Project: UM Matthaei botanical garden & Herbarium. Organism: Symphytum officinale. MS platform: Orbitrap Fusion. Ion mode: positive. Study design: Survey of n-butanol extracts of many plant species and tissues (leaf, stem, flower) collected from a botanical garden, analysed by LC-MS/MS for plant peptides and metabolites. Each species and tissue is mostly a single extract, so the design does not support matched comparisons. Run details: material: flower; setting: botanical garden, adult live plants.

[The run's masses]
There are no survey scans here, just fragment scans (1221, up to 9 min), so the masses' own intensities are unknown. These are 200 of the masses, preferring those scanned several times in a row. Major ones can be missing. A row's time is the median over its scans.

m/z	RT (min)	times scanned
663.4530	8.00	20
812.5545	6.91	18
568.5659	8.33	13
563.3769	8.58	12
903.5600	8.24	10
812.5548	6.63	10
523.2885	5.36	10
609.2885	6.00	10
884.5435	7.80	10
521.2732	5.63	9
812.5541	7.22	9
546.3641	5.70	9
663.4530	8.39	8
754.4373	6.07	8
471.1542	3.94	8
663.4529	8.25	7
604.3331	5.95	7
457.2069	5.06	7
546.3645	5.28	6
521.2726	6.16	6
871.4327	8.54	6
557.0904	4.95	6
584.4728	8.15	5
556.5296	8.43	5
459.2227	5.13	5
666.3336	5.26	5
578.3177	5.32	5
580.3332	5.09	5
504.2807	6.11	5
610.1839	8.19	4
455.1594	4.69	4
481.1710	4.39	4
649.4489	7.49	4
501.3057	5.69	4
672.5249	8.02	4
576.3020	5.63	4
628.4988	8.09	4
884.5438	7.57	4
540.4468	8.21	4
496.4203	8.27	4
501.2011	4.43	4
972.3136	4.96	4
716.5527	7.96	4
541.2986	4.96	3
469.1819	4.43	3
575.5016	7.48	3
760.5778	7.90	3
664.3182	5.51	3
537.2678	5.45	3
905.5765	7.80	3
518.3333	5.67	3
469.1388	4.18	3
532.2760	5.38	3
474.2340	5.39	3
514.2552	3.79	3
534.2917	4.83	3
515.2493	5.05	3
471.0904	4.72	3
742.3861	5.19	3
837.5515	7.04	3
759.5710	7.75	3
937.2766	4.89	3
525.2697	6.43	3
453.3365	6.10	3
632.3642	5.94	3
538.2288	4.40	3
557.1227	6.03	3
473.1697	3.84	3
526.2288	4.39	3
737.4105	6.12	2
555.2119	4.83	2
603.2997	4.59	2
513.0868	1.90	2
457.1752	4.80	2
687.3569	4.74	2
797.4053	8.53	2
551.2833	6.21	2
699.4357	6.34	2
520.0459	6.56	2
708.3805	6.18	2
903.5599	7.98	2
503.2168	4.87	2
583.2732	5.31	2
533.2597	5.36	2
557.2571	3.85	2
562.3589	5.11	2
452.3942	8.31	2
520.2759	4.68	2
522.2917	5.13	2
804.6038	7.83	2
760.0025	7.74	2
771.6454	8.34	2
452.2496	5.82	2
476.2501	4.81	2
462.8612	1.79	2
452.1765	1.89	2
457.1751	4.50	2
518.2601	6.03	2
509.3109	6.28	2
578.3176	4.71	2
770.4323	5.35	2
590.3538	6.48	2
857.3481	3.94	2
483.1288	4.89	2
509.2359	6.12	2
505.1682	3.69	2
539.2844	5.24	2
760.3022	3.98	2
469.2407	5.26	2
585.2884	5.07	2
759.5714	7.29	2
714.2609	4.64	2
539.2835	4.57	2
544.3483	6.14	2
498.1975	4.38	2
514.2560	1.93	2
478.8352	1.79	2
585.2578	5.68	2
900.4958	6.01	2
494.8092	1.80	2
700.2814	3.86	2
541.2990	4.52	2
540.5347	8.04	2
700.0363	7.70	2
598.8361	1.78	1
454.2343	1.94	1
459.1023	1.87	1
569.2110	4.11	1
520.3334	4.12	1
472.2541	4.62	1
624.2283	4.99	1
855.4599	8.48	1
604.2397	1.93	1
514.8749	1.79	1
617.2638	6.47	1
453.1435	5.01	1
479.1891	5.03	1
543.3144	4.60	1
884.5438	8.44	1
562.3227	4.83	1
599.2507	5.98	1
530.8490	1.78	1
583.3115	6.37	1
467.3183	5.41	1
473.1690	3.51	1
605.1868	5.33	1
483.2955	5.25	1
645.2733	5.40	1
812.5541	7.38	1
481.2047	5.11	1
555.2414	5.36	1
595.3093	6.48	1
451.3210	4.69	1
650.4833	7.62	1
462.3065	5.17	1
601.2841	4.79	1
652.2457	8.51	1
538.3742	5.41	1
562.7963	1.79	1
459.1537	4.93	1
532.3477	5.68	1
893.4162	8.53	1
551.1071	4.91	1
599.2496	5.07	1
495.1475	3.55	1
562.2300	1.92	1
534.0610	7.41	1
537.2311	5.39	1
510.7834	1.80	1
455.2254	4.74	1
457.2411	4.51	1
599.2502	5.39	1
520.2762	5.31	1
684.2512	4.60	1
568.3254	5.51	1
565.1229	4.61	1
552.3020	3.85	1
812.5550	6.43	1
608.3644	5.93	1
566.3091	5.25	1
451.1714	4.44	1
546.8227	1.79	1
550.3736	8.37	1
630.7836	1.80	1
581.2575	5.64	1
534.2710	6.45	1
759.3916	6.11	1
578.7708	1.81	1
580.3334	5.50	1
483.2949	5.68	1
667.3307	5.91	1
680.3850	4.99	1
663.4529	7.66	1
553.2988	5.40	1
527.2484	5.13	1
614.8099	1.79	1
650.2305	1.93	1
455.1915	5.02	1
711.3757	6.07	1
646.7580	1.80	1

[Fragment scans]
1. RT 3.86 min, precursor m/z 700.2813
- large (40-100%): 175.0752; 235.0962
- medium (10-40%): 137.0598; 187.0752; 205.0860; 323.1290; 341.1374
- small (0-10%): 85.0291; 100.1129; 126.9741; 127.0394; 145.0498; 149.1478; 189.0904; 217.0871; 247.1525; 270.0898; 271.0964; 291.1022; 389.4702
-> [M+NH4]+ of Pinoresinol diglucoside (C32H42O16); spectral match. COc1cc(C2OCC3C(c4ccc(OC5OC(CO)C(O)C(O)C5O)c(OC)c4)OCC23)ccc1OC1OC(CO)C(O)C(O)C1O Stereochemistry is not determined.
Peak formulas, by exact mass:
  341.1374 C20H21O5+
  323.1290 C20H19O4+
  271.0964 C16H15O4+
  235.0962 C13H15O4+
  217.0871 C13H13O3+
  205.0860 C12H13O3+
  189.0904 C12H13O2+
  187.0752 C12H11O2+
  175.0752 C11H11O2+
  145.0498 C6H9O4+
  137.0598 C8H9O2+
  85.0291 C4H5O2+

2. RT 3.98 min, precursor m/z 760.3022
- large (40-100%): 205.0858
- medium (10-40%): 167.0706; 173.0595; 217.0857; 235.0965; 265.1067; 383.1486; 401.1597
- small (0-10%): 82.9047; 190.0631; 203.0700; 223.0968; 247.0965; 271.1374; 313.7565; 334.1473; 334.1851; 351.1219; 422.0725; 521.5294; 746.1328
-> [M+NH4]+, C34H46O18, c1c(C2OCC3C(c4cc(OC)c(OC5OC(CO)C(O)C(O)C5O)c(OC)c4)OCC23)cc(OC)c(OC2OC(CO)C(O)C(O)C2O)c1OC, Eleutheroside E [level 2] A positional isomer or stereoisomer could give the same spectrum.
Peak formulas, by exact mass:
  401.1597 C22H25O7+
  383.1486 C22H23O6+
  351.1219 C21H19O5+
  265.1067 C14H17O5+
  247.0965 C14H15O4+
  235.0965 C13H15O4+
  217.0857 C13H13O3+
  205.0858 C12H13O3+
  203.0700 C12H11O3+
  173.0595 C11H9O2+
  167.0706 C9H11O3+

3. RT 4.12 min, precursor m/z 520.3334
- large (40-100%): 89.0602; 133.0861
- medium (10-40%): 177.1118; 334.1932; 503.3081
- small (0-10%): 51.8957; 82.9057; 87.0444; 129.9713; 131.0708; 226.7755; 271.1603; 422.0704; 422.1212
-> [M+NH4]+ of C22H46O12. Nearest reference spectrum undecaethylene glycol, OCCOCCOCCOCCOCCOCCOCCOCCOCCOCCOCCO; the fit is partial, so an isomer is as likely.
Peak formulas, by exact mass:
  503.3081 C22H47O12+ loss of NH3
  177.1118 C8H17O4+
  133.0861 C6H13O3+
  131.0708 C6H11O3+
  89.0602 C4H9O2+
  87.0444 C4H7O2+

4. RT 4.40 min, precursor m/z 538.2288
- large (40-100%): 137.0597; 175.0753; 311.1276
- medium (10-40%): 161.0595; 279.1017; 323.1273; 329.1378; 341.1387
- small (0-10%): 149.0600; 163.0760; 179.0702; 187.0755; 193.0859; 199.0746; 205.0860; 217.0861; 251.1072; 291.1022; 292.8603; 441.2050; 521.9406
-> Tentatively COc1cc(C2Oc3c(OC)cc(C=CCO)cc3C2COC2OC(CO)C(O)C(O)C2O)ccc1O or a related isomer (C26H32O11, [M+NH4]+). (p = 0.51). Class: 2-arylbenzofuran flavonoids.
Peak formulas, by exact mass:
  341.1387 C20H21O5+
  329.1378 C19H21O5+
  311.1276 C19H19O4+
  291.1022 C19H15O3+
  279.1017 C18H15O3+
  251.1072 C17H15O2+
  205.0860 C12H13O3+
  193.0859 C11H13O3+
  187.0755 C12H11O2+
  179.0702 C10H11O3+
  175.0753 C11H11O2+
  161.0595 C10H9O2+
  149.0600 C9H9O2+
  137.0597 C8H9O2+

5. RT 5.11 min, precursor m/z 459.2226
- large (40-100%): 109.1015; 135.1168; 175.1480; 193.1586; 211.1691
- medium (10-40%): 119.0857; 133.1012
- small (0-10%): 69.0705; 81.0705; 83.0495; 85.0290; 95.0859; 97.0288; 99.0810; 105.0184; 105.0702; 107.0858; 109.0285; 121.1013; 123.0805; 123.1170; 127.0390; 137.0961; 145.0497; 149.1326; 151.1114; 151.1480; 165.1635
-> Tentatively CC1=CC(=O)CC(C)(C)C1CCC(C)OC1OC(COC(=O)CC(=O)O)C(O)C(O)C1O or a related isomer (C22H34O10, [M+H]+). (p = 0.70).
Peak formulas, by exact mass:
  211.1691 C13H23O2+
  193.1586 C13H21O+
  175.1480 C13H19+
  151.1480 C11H19+
  137.0961 C9H13O+
  135.1168 C10H15+
  133.1012 C10H13+
  127.0390 C6H7O3+
  123.0805 C8H11O+
  121.1013 C9H13+
  119.0857 C9H11+
  109.1015 C8H13+
  107.0858 C8H11+
  95.0859 C7H11+
  85.0290 C4H5O2+

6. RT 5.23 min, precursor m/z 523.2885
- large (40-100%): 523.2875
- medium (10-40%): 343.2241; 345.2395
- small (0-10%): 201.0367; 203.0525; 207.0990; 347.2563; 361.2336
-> Ion C26H44NaO9+, likely [M+Na]+ of C26H44O9; structure open. (p = 0.98).
Peak formulas, by exact mass:
  523.2875 C26H44NaO9+ (precursor)
  345.2395 C20H34NaO3+
  343.2241 C20H32NaO3+
  207.0990 C10H16NaO3+
  203.0525 C6H12NaO6+
  201.0367 C6H10NaO6+

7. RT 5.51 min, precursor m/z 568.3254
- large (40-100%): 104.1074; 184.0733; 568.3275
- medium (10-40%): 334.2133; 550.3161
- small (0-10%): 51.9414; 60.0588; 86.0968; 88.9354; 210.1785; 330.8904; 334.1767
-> Tentatively the lipid PC 18:1;O2 (C26H50NO10P, [M+H]+). (p = 0.81).
Peak formulas, by exact mass:
  568.3275 C26H51NO10P+ (precursor)
  550.3161 C26H49NO9P+ loss of H2O
  334.2133 C16H33NO4P+
  334.1767 C15H29NO5P+
  184.0733 C5H15NO4P+
  104.1074 C5H14NO+
  86.0968 C5H12N+

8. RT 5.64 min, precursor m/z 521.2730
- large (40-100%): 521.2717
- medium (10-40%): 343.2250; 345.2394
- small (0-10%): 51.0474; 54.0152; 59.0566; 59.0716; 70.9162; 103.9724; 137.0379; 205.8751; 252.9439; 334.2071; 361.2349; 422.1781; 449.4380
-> Ion C26H42NaO9+, likely [M+Na]+ of C26H42O9; structure open. This scan alone may not settle the call. (p = 0.84).
Peak formulas, by exact mass:
  521.2717 C26H42NaO9+ (precursor)
  361.2349 C20H34NaO4+
  345.2394 C20H34NaO3+
  343.2250 C20H32NaO3+

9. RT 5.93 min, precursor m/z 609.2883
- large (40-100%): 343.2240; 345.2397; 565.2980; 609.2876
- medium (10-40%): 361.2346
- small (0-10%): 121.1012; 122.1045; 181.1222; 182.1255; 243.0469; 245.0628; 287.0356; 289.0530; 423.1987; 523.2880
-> Ion C29H46NaO12+, likely [M+Na]+ of C29H46O12; structure open. (p = 0.88).
Peak formulas, by exact mass:
  609.2876 C29H46NaO12+ (precursor)
  565.2980 C28H46NaO10+ loss of CO2
  523.2880 C26H44NaO9+ loss of C3H2O3
  361.2346 C20H34NaO4+
  345.2397 C20H34NaO3+
  343.2240 C20H32NaO3+
  289.0530 C9H14NaO9+

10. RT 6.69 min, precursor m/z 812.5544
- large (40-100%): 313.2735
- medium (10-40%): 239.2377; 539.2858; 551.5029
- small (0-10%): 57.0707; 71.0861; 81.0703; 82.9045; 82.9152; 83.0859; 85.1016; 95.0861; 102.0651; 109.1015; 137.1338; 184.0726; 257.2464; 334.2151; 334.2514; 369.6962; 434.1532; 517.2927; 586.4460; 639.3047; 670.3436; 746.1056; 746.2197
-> Lipid: SQDG 16:0_16:0 (C41H78O12S, [M+NH4]+).
Peak formulas, by exact mass:
  551.5029 C35H67O4+
  334.2151 C23H28NO+
  313.2735 C19H37O3+
  239.2377 C16H31O+
  109.1015 C8H13+
  95.0861 C7H11+
  83.0859 C6H11+
  71.0861 C5H11+
  57.0707 C4H9+

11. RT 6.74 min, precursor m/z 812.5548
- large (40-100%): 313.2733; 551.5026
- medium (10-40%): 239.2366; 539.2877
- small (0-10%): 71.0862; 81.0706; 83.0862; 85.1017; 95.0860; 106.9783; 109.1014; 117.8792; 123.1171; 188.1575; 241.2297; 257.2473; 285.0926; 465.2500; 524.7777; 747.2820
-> The fragments point to sulfoquinovosyldiacylglycerol: SQDG 16:0_16:0, C41H78O12S, [M+NH4]+.
Peak formulas, by exact mass:
  551.5026 C35H67O4+
  539.2877 C25H47O10S+
  313.2733 C19H37O3+
  257.2473 C16H33O2+
  239.2366 C16H31O+
  95.0860 C7H11+

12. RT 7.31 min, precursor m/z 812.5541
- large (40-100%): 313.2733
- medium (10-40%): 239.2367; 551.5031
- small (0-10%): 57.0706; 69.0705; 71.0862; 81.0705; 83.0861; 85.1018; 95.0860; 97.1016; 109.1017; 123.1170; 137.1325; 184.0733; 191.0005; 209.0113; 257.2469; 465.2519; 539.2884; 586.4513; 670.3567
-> The fragments point to sulfoquinovosyldiacylglycerol: SQDG 16:0_16:0, C41H78O12S, [M+NH4]+.
Peak formulas, by exact mass:
  551.5031 C35H67O4+
  539.2884 C25H47O10S+
  313.2733 C19H37O3+
  239.2367 C16H31O+
  95.0860 C7H11+
  71.0862 C5H11+

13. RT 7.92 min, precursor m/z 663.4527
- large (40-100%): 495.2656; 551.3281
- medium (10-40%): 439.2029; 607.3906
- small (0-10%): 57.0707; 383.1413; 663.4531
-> C42H63O4P, seen as [M+H]+. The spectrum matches Tris(2,4-di-tert-butylphenyl)phosphate, CC(C)(C)c1ccc(OP(=O)(Oc2ccc(C(C)(C)C)cc2C(C)(C)C)Oc2ccc(C(C)(C)C)cc2C(C)(C)C)c(C(C)(C)C)c1 (MSI level 2).
Peak formulas, by exact mass:
  663.4531 C42H64O4P+ (precursor)
  607.3906 C38H56O4P+ loss of C4H8
  551.3281 C34H48O4P+
  495.2656 C30H40O4P+
  439.2029 C26H32O4P+
  383.1413 C22H24O4P+

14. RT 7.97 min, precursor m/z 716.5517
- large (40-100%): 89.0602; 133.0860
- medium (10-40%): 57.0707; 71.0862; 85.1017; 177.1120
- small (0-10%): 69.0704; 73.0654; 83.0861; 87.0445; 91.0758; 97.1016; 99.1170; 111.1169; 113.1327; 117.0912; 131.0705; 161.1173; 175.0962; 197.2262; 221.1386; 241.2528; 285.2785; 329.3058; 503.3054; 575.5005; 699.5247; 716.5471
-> Tentatively CCCCCCCCCCCCCCOCCOCCOCCOCCOCCOCCOCCOCCOCCOCCOCCO or a related isomer (C36H74O12, [M+NH4]+). (p = 0.56). Class: Organooxygen compounds.
Peak formulas, by exact mass:
  716.5471 C36H78NO12+ (precursor)
  285.2785 C18H37O2+
  221.1386 C10H21O5+
  177.1120 C8H17O4+
  133.0860 C6H13O3+
  117.0912 C6H13O2+
  97.1016 C7H13+
  89.0602 C4H9O2+
  87.0445 C4H7O2+
  85.1017 C6H13+
  83.0861 C6H11+
  73.0654 C4H9O+
  71.0862 C5H11+
  57.0707 C4H9+

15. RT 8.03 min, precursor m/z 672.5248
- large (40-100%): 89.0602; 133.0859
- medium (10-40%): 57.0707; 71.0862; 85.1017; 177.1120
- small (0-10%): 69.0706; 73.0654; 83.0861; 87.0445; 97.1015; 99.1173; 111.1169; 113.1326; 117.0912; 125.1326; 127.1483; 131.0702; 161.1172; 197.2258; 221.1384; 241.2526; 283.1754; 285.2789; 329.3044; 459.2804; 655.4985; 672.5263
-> Tentatively CCCCCCCCCCCCCCOCCOCCOCCOCCOCCOCCOCCOCCOCCOCCO or a related isomer (C34H70O11, [M+NH4]+). (p = 0.59). Class: Organooxygen compounds.
Peak formulas, by exact mass:
  672.5263 C34H74NO11+ (precursor)
  655.4985 C34H71O11+ loss of NH3
  285.2789 C18H37O2+
  221.1384 C10H21O5+
  177.1120 C8H17O4+
  133.0859 C6H13O3+
  117.0912 C6H13O2+
  97.1015 C7H13+
  89.0602 C4H9O2+
  87.0445 C4H7O2+
  85.1017 C6H13+
  83.0861 C6H11+
  73.0654 C4H9O+
  71.0862 C5H11+
  57.0707 C4H9+

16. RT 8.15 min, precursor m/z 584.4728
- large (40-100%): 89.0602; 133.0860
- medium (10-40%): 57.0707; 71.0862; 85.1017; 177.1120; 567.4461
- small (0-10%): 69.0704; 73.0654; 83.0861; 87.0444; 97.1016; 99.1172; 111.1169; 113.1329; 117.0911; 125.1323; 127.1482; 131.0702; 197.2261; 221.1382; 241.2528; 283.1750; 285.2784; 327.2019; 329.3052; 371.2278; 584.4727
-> Tentatively CCCCCCCCCCCCCCOCCOCCOCCOCCOCCOCCOCCOCCO or a related isomer (C30H62O9, [M+NH4]+). (p = 0.59). Class: Organooxygen compounds.
Peak formulas, by exact mass:
  584.4727 C30H66NO9+ (precursor)
  567.4461 C30H63O9+ loss of NH3
  371.2278 C16H35O9+
  285.2784 C18H37O2+
  221.1382 C10H21O5+
  177.1120 C8H17O4+
  133.0860 C6H13O3+
  117.0911 C6H13O2+
  97.1016 C7H13+
  89.0602 C4H9O2+
  87.0444 C4H7O2+
  85.1017 C6H13+
  83.0861 C6H11+
  73.0654 C4H9O+
  71.0862 C5H11+
  57.0707 C4H9+

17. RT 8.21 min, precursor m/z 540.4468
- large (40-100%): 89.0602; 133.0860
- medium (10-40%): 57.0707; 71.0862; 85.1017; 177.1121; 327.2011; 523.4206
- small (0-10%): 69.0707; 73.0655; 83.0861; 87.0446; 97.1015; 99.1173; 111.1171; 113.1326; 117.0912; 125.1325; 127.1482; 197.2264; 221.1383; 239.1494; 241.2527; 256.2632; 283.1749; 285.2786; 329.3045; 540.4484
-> Tentatively CCCCCCCCCCCCCCOCCOCCOCCOCCOCCOCCOCCO or a related isomer (C28H58O8, [M+NH4]+). (p = 0.57).
Peak formulas, by exact mass:
  540.4484 C28H62NO8+ (precursor)
  523.4206 C28H59O8+ loss of NH3
  327.2011 C14H31O8+
  285.2786 C18H37O2+
  117.0912 C6H13O2+
  97.1015 C7H13+
  85.1017 C6H13+
  83.0861 C6H11+
  73.0655 C4H9O+
  71.0862 C5H11+
  57.0707 C4H9+

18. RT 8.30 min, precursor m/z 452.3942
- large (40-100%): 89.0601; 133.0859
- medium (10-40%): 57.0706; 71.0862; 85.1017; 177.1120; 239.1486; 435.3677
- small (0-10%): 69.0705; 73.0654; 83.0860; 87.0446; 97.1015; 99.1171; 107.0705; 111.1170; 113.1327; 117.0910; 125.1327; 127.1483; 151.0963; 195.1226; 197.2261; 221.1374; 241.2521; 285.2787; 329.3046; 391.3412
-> Tentatively CCCCCCCCCCCCCCOCCOCCOCCOCCOCCO or a related isomer (C24H50O6, [M+NH4]+). (p = 0.55). Class: Organooxygen compounds.
Peak formulas, by exact mass:
  435.3677 C24H51O6+ loss of NH3
  239.1486 C10H23O6+
  195.1226 C8H19O5+
  151.0963 C6H15O4+
  97.1015 C7H13+
  85.1017 C6H13+
  73.0654 C4H9O+
  71.0862 C5H11+
  57.0706 C4H9+

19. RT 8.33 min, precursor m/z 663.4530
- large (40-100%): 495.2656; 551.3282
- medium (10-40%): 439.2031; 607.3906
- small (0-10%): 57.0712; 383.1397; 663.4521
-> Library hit: Tris(2,4-di-tert-butylphenyl)phosphate; C42H63O4P; [M+H]+; CC(C)(C)c1ccc(OP(=O)(Oc2ccc(C(C)(C)C)cc2C(C)(C)C)Oc2ccc(C(C)(C)C)cc2C(C)(C)C)c(C(C)(C)C)c1.
Peak formulas, by exact mass:
  663.4521 C42H64O4P+ (precursor)
  607.3906 C38H56O4P+ loss of C4H8
  551.3282 C34H48O4P+
  495.2656 C30H40O4P+
  439.2031 C26H32O4P+
  383.1397 C22H24O4P+

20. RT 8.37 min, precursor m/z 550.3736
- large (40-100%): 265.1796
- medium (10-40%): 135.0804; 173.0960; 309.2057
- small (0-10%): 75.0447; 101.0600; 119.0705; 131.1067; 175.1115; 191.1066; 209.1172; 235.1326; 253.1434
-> [M+NH4]+ of C31H48O7; best candidate, uncertain: CCCCOCCOCC(O)COc1ccc(C(C)(C)c2ccc(OCC(O)COCCCC)cc2)cc1. (p = 0.65). Class: Benzene and substituted derivatives.
Chance of each structure for C31H48O7 [M+NH4]+:
  CCCCOCCOCC(O)COc1ccc(C(C)(C)c2ccc(OCC(O)COCCCC)cc2)cc1 (65%)
  CC(C)COCCOCC(O)COc1ccc(C(C)(C)c2ccc(OCC(O)COCC(C)C)cc2)cc1 (in silico) (3%)
  other (32%)
Peak formulas, by exact mass:
  309.2057 C18H29O4+
  265.1796 C16H25O3+
  173.0960 C12H13O+
  135.0804 C9H11O+
  131.1067 C7H15O2+

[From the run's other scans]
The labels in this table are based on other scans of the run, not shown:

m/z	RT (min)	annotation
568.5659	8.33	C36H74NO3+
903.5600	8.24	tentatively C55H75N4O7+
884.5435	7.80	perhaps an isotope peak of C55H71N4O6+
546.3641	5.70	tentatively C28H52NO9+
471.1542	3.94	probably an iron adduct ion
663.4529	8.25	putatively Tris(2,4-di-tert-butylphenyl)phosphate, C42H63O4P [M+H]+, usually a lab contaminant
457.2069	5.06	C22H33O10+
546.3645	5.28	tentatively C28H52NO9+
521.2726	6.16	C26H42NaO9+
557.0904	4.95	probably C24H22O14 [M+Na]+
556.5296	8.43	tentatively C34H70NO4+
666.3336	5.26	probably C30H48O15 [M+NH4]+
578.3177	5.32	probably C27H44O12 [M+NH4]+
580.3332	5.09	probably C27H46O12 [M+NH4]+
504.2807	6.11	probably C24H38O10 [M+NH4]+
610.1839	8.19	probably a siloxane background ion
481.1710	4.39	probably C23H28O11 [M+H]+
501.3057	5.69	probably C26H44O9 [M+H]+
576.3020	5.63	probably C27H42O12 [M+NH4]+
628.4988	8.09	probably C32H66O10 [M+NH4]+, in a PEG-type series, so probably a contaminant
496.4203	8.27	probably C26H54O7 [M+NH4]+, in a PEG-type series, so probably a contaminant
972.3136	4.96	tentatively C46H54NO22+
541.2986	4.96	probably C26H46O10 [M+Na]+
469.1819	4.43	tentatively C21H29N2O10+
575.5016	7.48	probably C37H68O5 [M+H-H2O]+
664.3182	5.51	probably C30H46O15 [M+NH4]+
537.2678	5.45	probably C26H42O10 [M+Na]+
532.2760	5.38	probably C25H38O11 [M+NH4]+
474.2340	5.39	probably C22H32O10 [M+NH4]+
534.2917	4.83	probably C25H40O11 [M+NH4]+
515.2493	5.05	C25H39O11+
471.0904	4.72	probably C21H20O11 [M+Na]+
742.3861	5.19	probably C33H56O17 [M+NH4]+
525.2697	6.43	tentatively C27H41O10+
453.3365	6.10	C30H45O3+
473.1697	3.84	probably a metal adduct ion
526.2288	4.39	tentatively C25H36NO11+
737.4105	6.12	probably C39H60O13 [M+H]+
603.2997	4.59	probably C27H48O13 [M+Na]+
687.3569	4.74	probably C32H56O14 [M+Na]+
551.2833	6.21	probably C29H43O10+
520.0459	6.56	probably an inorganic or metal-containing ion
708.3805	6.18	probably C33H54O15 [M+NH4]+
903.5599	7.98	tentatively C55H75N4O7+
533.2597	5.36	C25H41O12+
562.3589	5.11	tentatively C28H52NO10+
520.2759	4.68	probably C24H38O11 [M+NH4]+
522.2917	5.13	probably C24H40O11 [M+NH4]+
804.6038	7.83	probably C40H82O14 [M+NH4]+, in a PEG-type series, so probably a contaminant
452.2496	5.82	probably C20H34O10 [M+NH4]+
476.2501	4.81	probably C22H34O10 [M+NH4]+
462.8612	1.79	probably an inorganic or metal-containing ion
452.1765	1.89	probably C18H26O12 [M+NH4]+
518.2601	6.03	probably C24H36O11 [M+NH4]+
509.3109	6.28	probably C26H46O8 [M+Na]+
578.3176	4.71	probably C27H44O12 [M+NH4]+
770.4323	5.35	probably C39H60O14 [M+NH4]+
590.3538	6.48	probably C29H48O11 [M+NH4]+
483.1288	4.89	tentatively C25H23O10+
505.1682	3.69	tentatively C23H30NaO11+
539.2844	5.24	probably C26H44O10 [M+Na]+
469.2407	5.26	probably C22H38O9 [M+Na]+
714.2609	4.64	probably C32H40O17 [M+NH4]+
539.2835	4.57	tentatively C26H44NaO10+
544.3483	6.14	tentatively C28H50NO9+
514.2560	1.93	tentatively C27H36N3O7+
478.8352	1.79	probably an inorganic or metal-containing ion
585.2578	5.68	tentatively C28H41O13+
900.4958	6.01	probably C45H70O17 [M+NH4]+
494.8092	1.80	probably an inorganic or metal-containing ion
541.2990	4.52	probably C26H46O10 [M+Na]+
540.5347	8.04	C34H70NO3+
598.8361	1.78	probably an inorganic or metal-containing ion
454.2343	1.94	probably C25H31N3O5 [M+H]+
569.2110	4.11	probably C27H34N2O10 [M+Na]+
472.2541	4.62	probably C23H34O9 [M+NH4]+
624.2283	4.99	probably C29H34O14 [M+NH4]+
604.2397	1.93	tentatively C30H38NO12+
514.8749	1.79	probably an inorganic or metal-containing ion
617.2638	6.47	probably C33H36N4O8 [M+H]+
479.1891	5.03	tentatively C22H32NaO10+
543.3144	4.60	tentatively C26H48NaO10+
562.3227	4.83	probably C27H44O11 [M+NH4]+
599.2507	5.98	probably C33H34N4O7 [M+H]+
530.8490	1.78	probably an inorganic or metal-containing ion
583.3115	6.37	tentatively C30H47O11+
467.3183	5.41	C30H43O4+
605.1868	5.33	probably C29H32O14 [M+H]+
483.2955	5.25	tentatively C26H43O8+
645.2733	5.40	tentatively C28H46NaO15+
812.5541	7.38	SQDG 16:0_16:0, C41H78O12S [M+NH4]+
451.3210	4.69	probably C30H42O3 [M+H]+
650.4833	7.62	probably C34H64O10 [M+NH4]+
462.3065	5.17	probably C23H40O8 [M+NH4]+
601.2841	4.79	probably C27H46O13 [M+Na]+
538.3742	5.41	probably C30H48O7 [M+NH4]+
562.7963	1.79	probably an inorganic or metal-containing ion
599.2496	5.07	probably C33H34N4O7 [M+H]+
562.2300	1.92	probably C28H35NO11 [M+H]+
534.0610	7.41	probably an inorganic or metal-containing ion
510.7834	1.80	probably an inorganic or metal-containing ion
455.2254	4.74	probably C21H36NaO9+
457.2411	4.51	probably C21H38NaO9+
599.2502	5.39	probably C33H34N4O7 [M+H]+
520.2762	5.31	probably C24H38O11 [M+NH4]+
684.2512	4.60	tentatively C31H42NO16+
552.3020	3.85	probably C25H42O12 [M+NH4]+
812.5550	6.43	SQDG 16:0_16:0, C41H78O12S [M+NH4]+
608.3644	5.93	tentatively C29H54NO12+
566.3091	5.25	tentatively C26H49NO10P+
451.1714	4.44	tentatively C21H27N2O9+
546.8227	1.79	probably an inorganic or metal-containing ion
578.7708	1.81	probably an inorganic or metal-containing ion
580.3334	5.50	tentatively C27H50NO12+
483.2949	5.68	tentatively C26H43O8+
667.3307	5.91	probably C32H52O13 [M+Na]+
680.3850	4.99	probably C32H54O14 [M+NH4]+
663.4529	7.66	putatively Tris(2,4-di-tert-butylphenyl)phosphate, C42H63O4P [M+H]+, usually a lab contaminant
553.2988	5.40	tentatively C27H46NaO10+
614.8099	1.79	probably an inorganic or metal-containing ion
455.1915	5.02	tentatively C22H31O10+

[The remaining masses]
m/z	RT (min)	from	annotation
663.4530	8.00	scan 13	putatively Tris(2,4-di-tert-butylphenyl)phosphate, C42H63O4P [M+H]+, usually a lab contaminant
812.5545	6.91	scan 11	SQDG 16:0_16:0, C41H78O12S [M+NH4]+
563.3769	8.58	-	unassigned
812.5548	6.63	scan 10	SQDG 16:0_16:0, C41H78O12S [M+NH4]+
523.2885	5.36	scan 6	probably C26H44O9 [M+Na]+
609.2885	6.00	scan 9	probably C29H46O12 [M+Na]+
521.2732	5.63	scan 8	probably C26H42O9 [M+Na]+
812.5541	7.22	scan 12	SQDG 16:0_16:0, C41H78O12S [M+NH4]+
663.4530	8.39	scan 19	putatively Tris(2,4-di-tert-butylphenyl)phosphate, C42H63O4P [M+H]+, usually a lab contaminant
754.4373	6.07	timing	probably [M+NH4]+ of the molecule that gives 737.4105 (C39H60O13)
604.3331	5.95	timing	probably [M+NH4]+ of the molecule that gives 609.2885 (C29H46O12)
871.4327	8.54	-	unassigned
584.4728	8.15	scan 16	tentatively CCCCCCCCCCCCCCOCCOCCOCCOCCOCCOCCOCCOCCO or an isomer, C30H62O9 [M+NH4]+, usually a lab contaminant
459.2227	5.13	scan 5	tentatively CC1=CC(=O)CC(C)(C)C1CCC(C)OC1OC(COC(=O)CC(=O)O)C(O)C(O)C1O or an isomer, C22H34O10 [M+H]+
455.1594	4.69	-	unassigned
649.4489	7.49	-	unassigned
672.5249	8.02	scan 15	tentatively CCCCCCCCCCCCCCOCCOCCOCCOCCOCCOCCOCCOCCOCCOCCO or an isomer, C34H70O11 [M+NH4]+, usually a lab contaminant
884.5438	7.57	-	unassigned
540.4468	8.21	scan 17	tentatively CCCCCCCCCCCCCCOCCOCCOCCOCCOCCOCCOCCO or an isomer, C28H58O8 [M+NH4]+, usually a lab contaminant
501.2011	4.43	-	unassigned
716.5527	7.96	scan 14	tentatively CCCCCCCCCCCCCCOCCOCCOCCOCCOCCOCCOCCOCCOCCOCCOCCO or an isomer, C36H74O12 [M+NH4]+, usually a lab contaminant
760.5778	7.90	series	likely an ethoxylated polymer, in a series 44.026 Da apart in neutral mass
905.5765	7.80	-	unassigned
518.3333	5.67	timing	probably [M+NH4]+ of the molecule that gives 501.3057 (C26H44O9)
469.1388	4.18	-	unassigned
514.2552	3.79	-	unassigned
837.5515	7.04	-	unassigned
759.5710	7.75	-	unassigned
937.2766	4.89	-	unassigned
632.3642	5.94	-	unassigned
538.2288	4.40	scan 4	tentatively COc1cc(C2Oc3c(OC)cc(C=CCO)cc3C2COC2OC(CO)C(O)C(O)C2O)ccc1O or an isomer, C26H32O11 [M+NH4]+
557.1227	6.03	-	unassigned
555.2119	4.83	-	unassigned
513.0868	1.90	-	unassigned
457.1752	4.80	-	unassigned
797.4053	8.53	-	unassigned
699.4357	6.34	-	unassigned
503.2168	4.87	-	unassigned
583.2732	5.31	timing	probably [M+Na]+ of the molecule that gives 578.3177 (C27H44O12)
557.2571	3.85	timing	probably [M+Na]+ of the molecule that gives 552.3020 (C25H42O12)
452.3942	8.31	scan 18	tentatively CCCCCCCCCCCCCCOCCOCCOCCOCCOCCO or an isomer, C24H50O6 [M+NH4]+, usually a lab contaminant
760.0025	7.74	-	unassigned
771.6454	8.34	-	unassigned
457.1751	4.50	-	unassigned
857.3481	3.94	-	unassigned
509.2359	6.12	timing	probably [M+Na]+ of the molecule that gives 504.2807 (C24H38O10)
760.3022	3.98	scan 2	putatively Eleutheroside E or an isomer, C34H46O18 [M+NH4]+
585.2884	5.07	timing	probably [M+Na]+ of the molecule that gives 580.3332 (C27H46O12)
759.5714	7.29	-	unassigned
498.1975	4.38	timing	probably [M+NH4]+ of the molecule that gives 481.1710 (C23H28O11)
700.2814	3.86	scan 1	putatively Pinoresinol diglucoside or an isomer, C32H42O16 [M+NH4]+
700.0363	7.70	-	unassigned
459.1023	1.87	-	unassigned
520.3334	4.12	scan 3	tentatively undecaethylene glycol or an isomer, C22H46O12 [M+NH4]+, usually a lab contaminant
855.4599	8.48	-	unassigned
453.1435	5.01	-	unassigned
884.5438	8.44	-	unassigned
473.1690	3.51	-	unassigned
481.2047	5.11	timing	probably [M+Na]+ of the molecule that gives 459.2227 (C22H34O10)
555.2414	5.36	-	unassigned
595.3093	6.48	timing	probably [M+Na]+ of the molecule that gives 590.3538 (C29H48O11)
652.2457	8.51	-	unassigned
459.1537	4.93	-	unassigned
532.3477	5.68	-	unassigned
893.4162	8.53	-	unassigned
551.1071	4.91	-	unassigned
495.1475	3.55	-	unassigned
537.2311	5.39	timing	probably [M+Na]+ of the molecule that gives 532.2760 (C25H38O11)
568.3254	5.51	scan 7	tentatively PC 18:1;O2, C26H50NO10P [M+H]+
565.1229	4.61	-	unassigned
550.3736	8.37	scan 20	tentatively CCCCOCCOCC(O)COc1ccc(C(C)(C)c2ccc(OCC(O)COCCCC)cc2)cc1, C31H48O7 [M+NH4]+, usually a lab contaminant
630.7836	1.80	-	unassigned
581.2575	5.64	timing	probably [M+Na]+ of the molecule that gives 576.3020 (C27H42O12)
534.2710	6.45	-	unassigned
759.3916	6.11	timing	probably [M+Na]+ of the molecule that gives 737.4105 (C39H60O13)
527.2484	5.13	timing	probably [M+Na]+ of the molecule that gives 522.2917 (C24H40O11)
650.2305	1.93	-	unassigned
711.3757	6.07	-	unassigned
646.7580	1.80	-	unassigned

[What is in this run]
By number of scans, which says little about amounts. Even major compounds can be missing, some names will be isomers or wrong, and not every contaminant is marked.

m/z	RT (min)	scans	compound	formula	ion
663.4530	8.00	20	putatively Tris(2,4-di-tert-butylphenyl)phosphate, usually a lab contaminant	C42H63O4P	[M+H]+
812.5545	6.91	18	SQDG 16:0_16:0	C41H78O12S	[M+NH4]+
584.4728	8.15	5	tentatively CCCCCCCCCCCCCCOCCOCCOCCOCCOCCOCCOCCOCCO or an isomer, usually a lab contaminant	C30H62O9	[M+NH4]+
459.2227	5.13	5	tentatively CC1=CC(=O)CC(C)(C)C1CCC(C)OC1OC(COC(=O)CC(=O)O)C(O)C(O)C1O or an isomer	C22H34O10	[M+H]+
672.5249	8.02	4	tentatively CCCCCCCCCCCCCCOCCOCCOCCOCCOCCOCCOCCOCCOCCOCCO or an isomer, usually a lab contaminant	C34H70O11	[M+NH4]+
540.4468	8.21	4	tentatively CCCCCCCCCCCCCCOCCOCCOCCOCCOCCOCCOCCO or an isomer, usually a lab contaminant	C28H58O8	[M+NH4]+
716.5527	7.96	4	tentatively CCCCCCCCCCCCCCOCCOCCOCCOCCOCCOCCOCCOCCOCCOCCOCCO or an isomer, usually a lab contaminant	C36H74O12	[M+NH4]+
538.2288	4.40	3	tentatively COc1cc(C2Oc3c(OC)cc(C=CCO)cc3C2COC2OC(CO)C(O)C(O)C2O)ccc1O or an isomer	C26H32O11	[M+NH4]+
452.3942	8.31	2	tentatively CCCCCCCCCCCCCCOCCOCCOCCOCCOCCO or an isomer, usually a lab contaminant	C24H50O6	[M+NH4]+
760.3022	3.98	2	putatively Eleutheroside E or an isomer	C34H46O18	[M+NH4]+
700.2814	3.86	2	putatively Pinoresinol diglucoside or an isomer	C32H42O16	[M+NH4]+
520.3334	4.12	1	tentatively undecaethylene glycol or an isomer, usually a lab contaminant	C22H46O12	[M+NH4]+
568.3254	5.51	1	tentatively PC 18:1;O2	C26H50NO10P	[M+H]+
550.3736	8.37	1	tentatively CCCCOCCOCC(O)COc1ccc(C(C)(C)c2ccc(OCC(O)COCCCC)cc2)cc1, usually a lab contaminant	C31H48O7	[M+NH4]+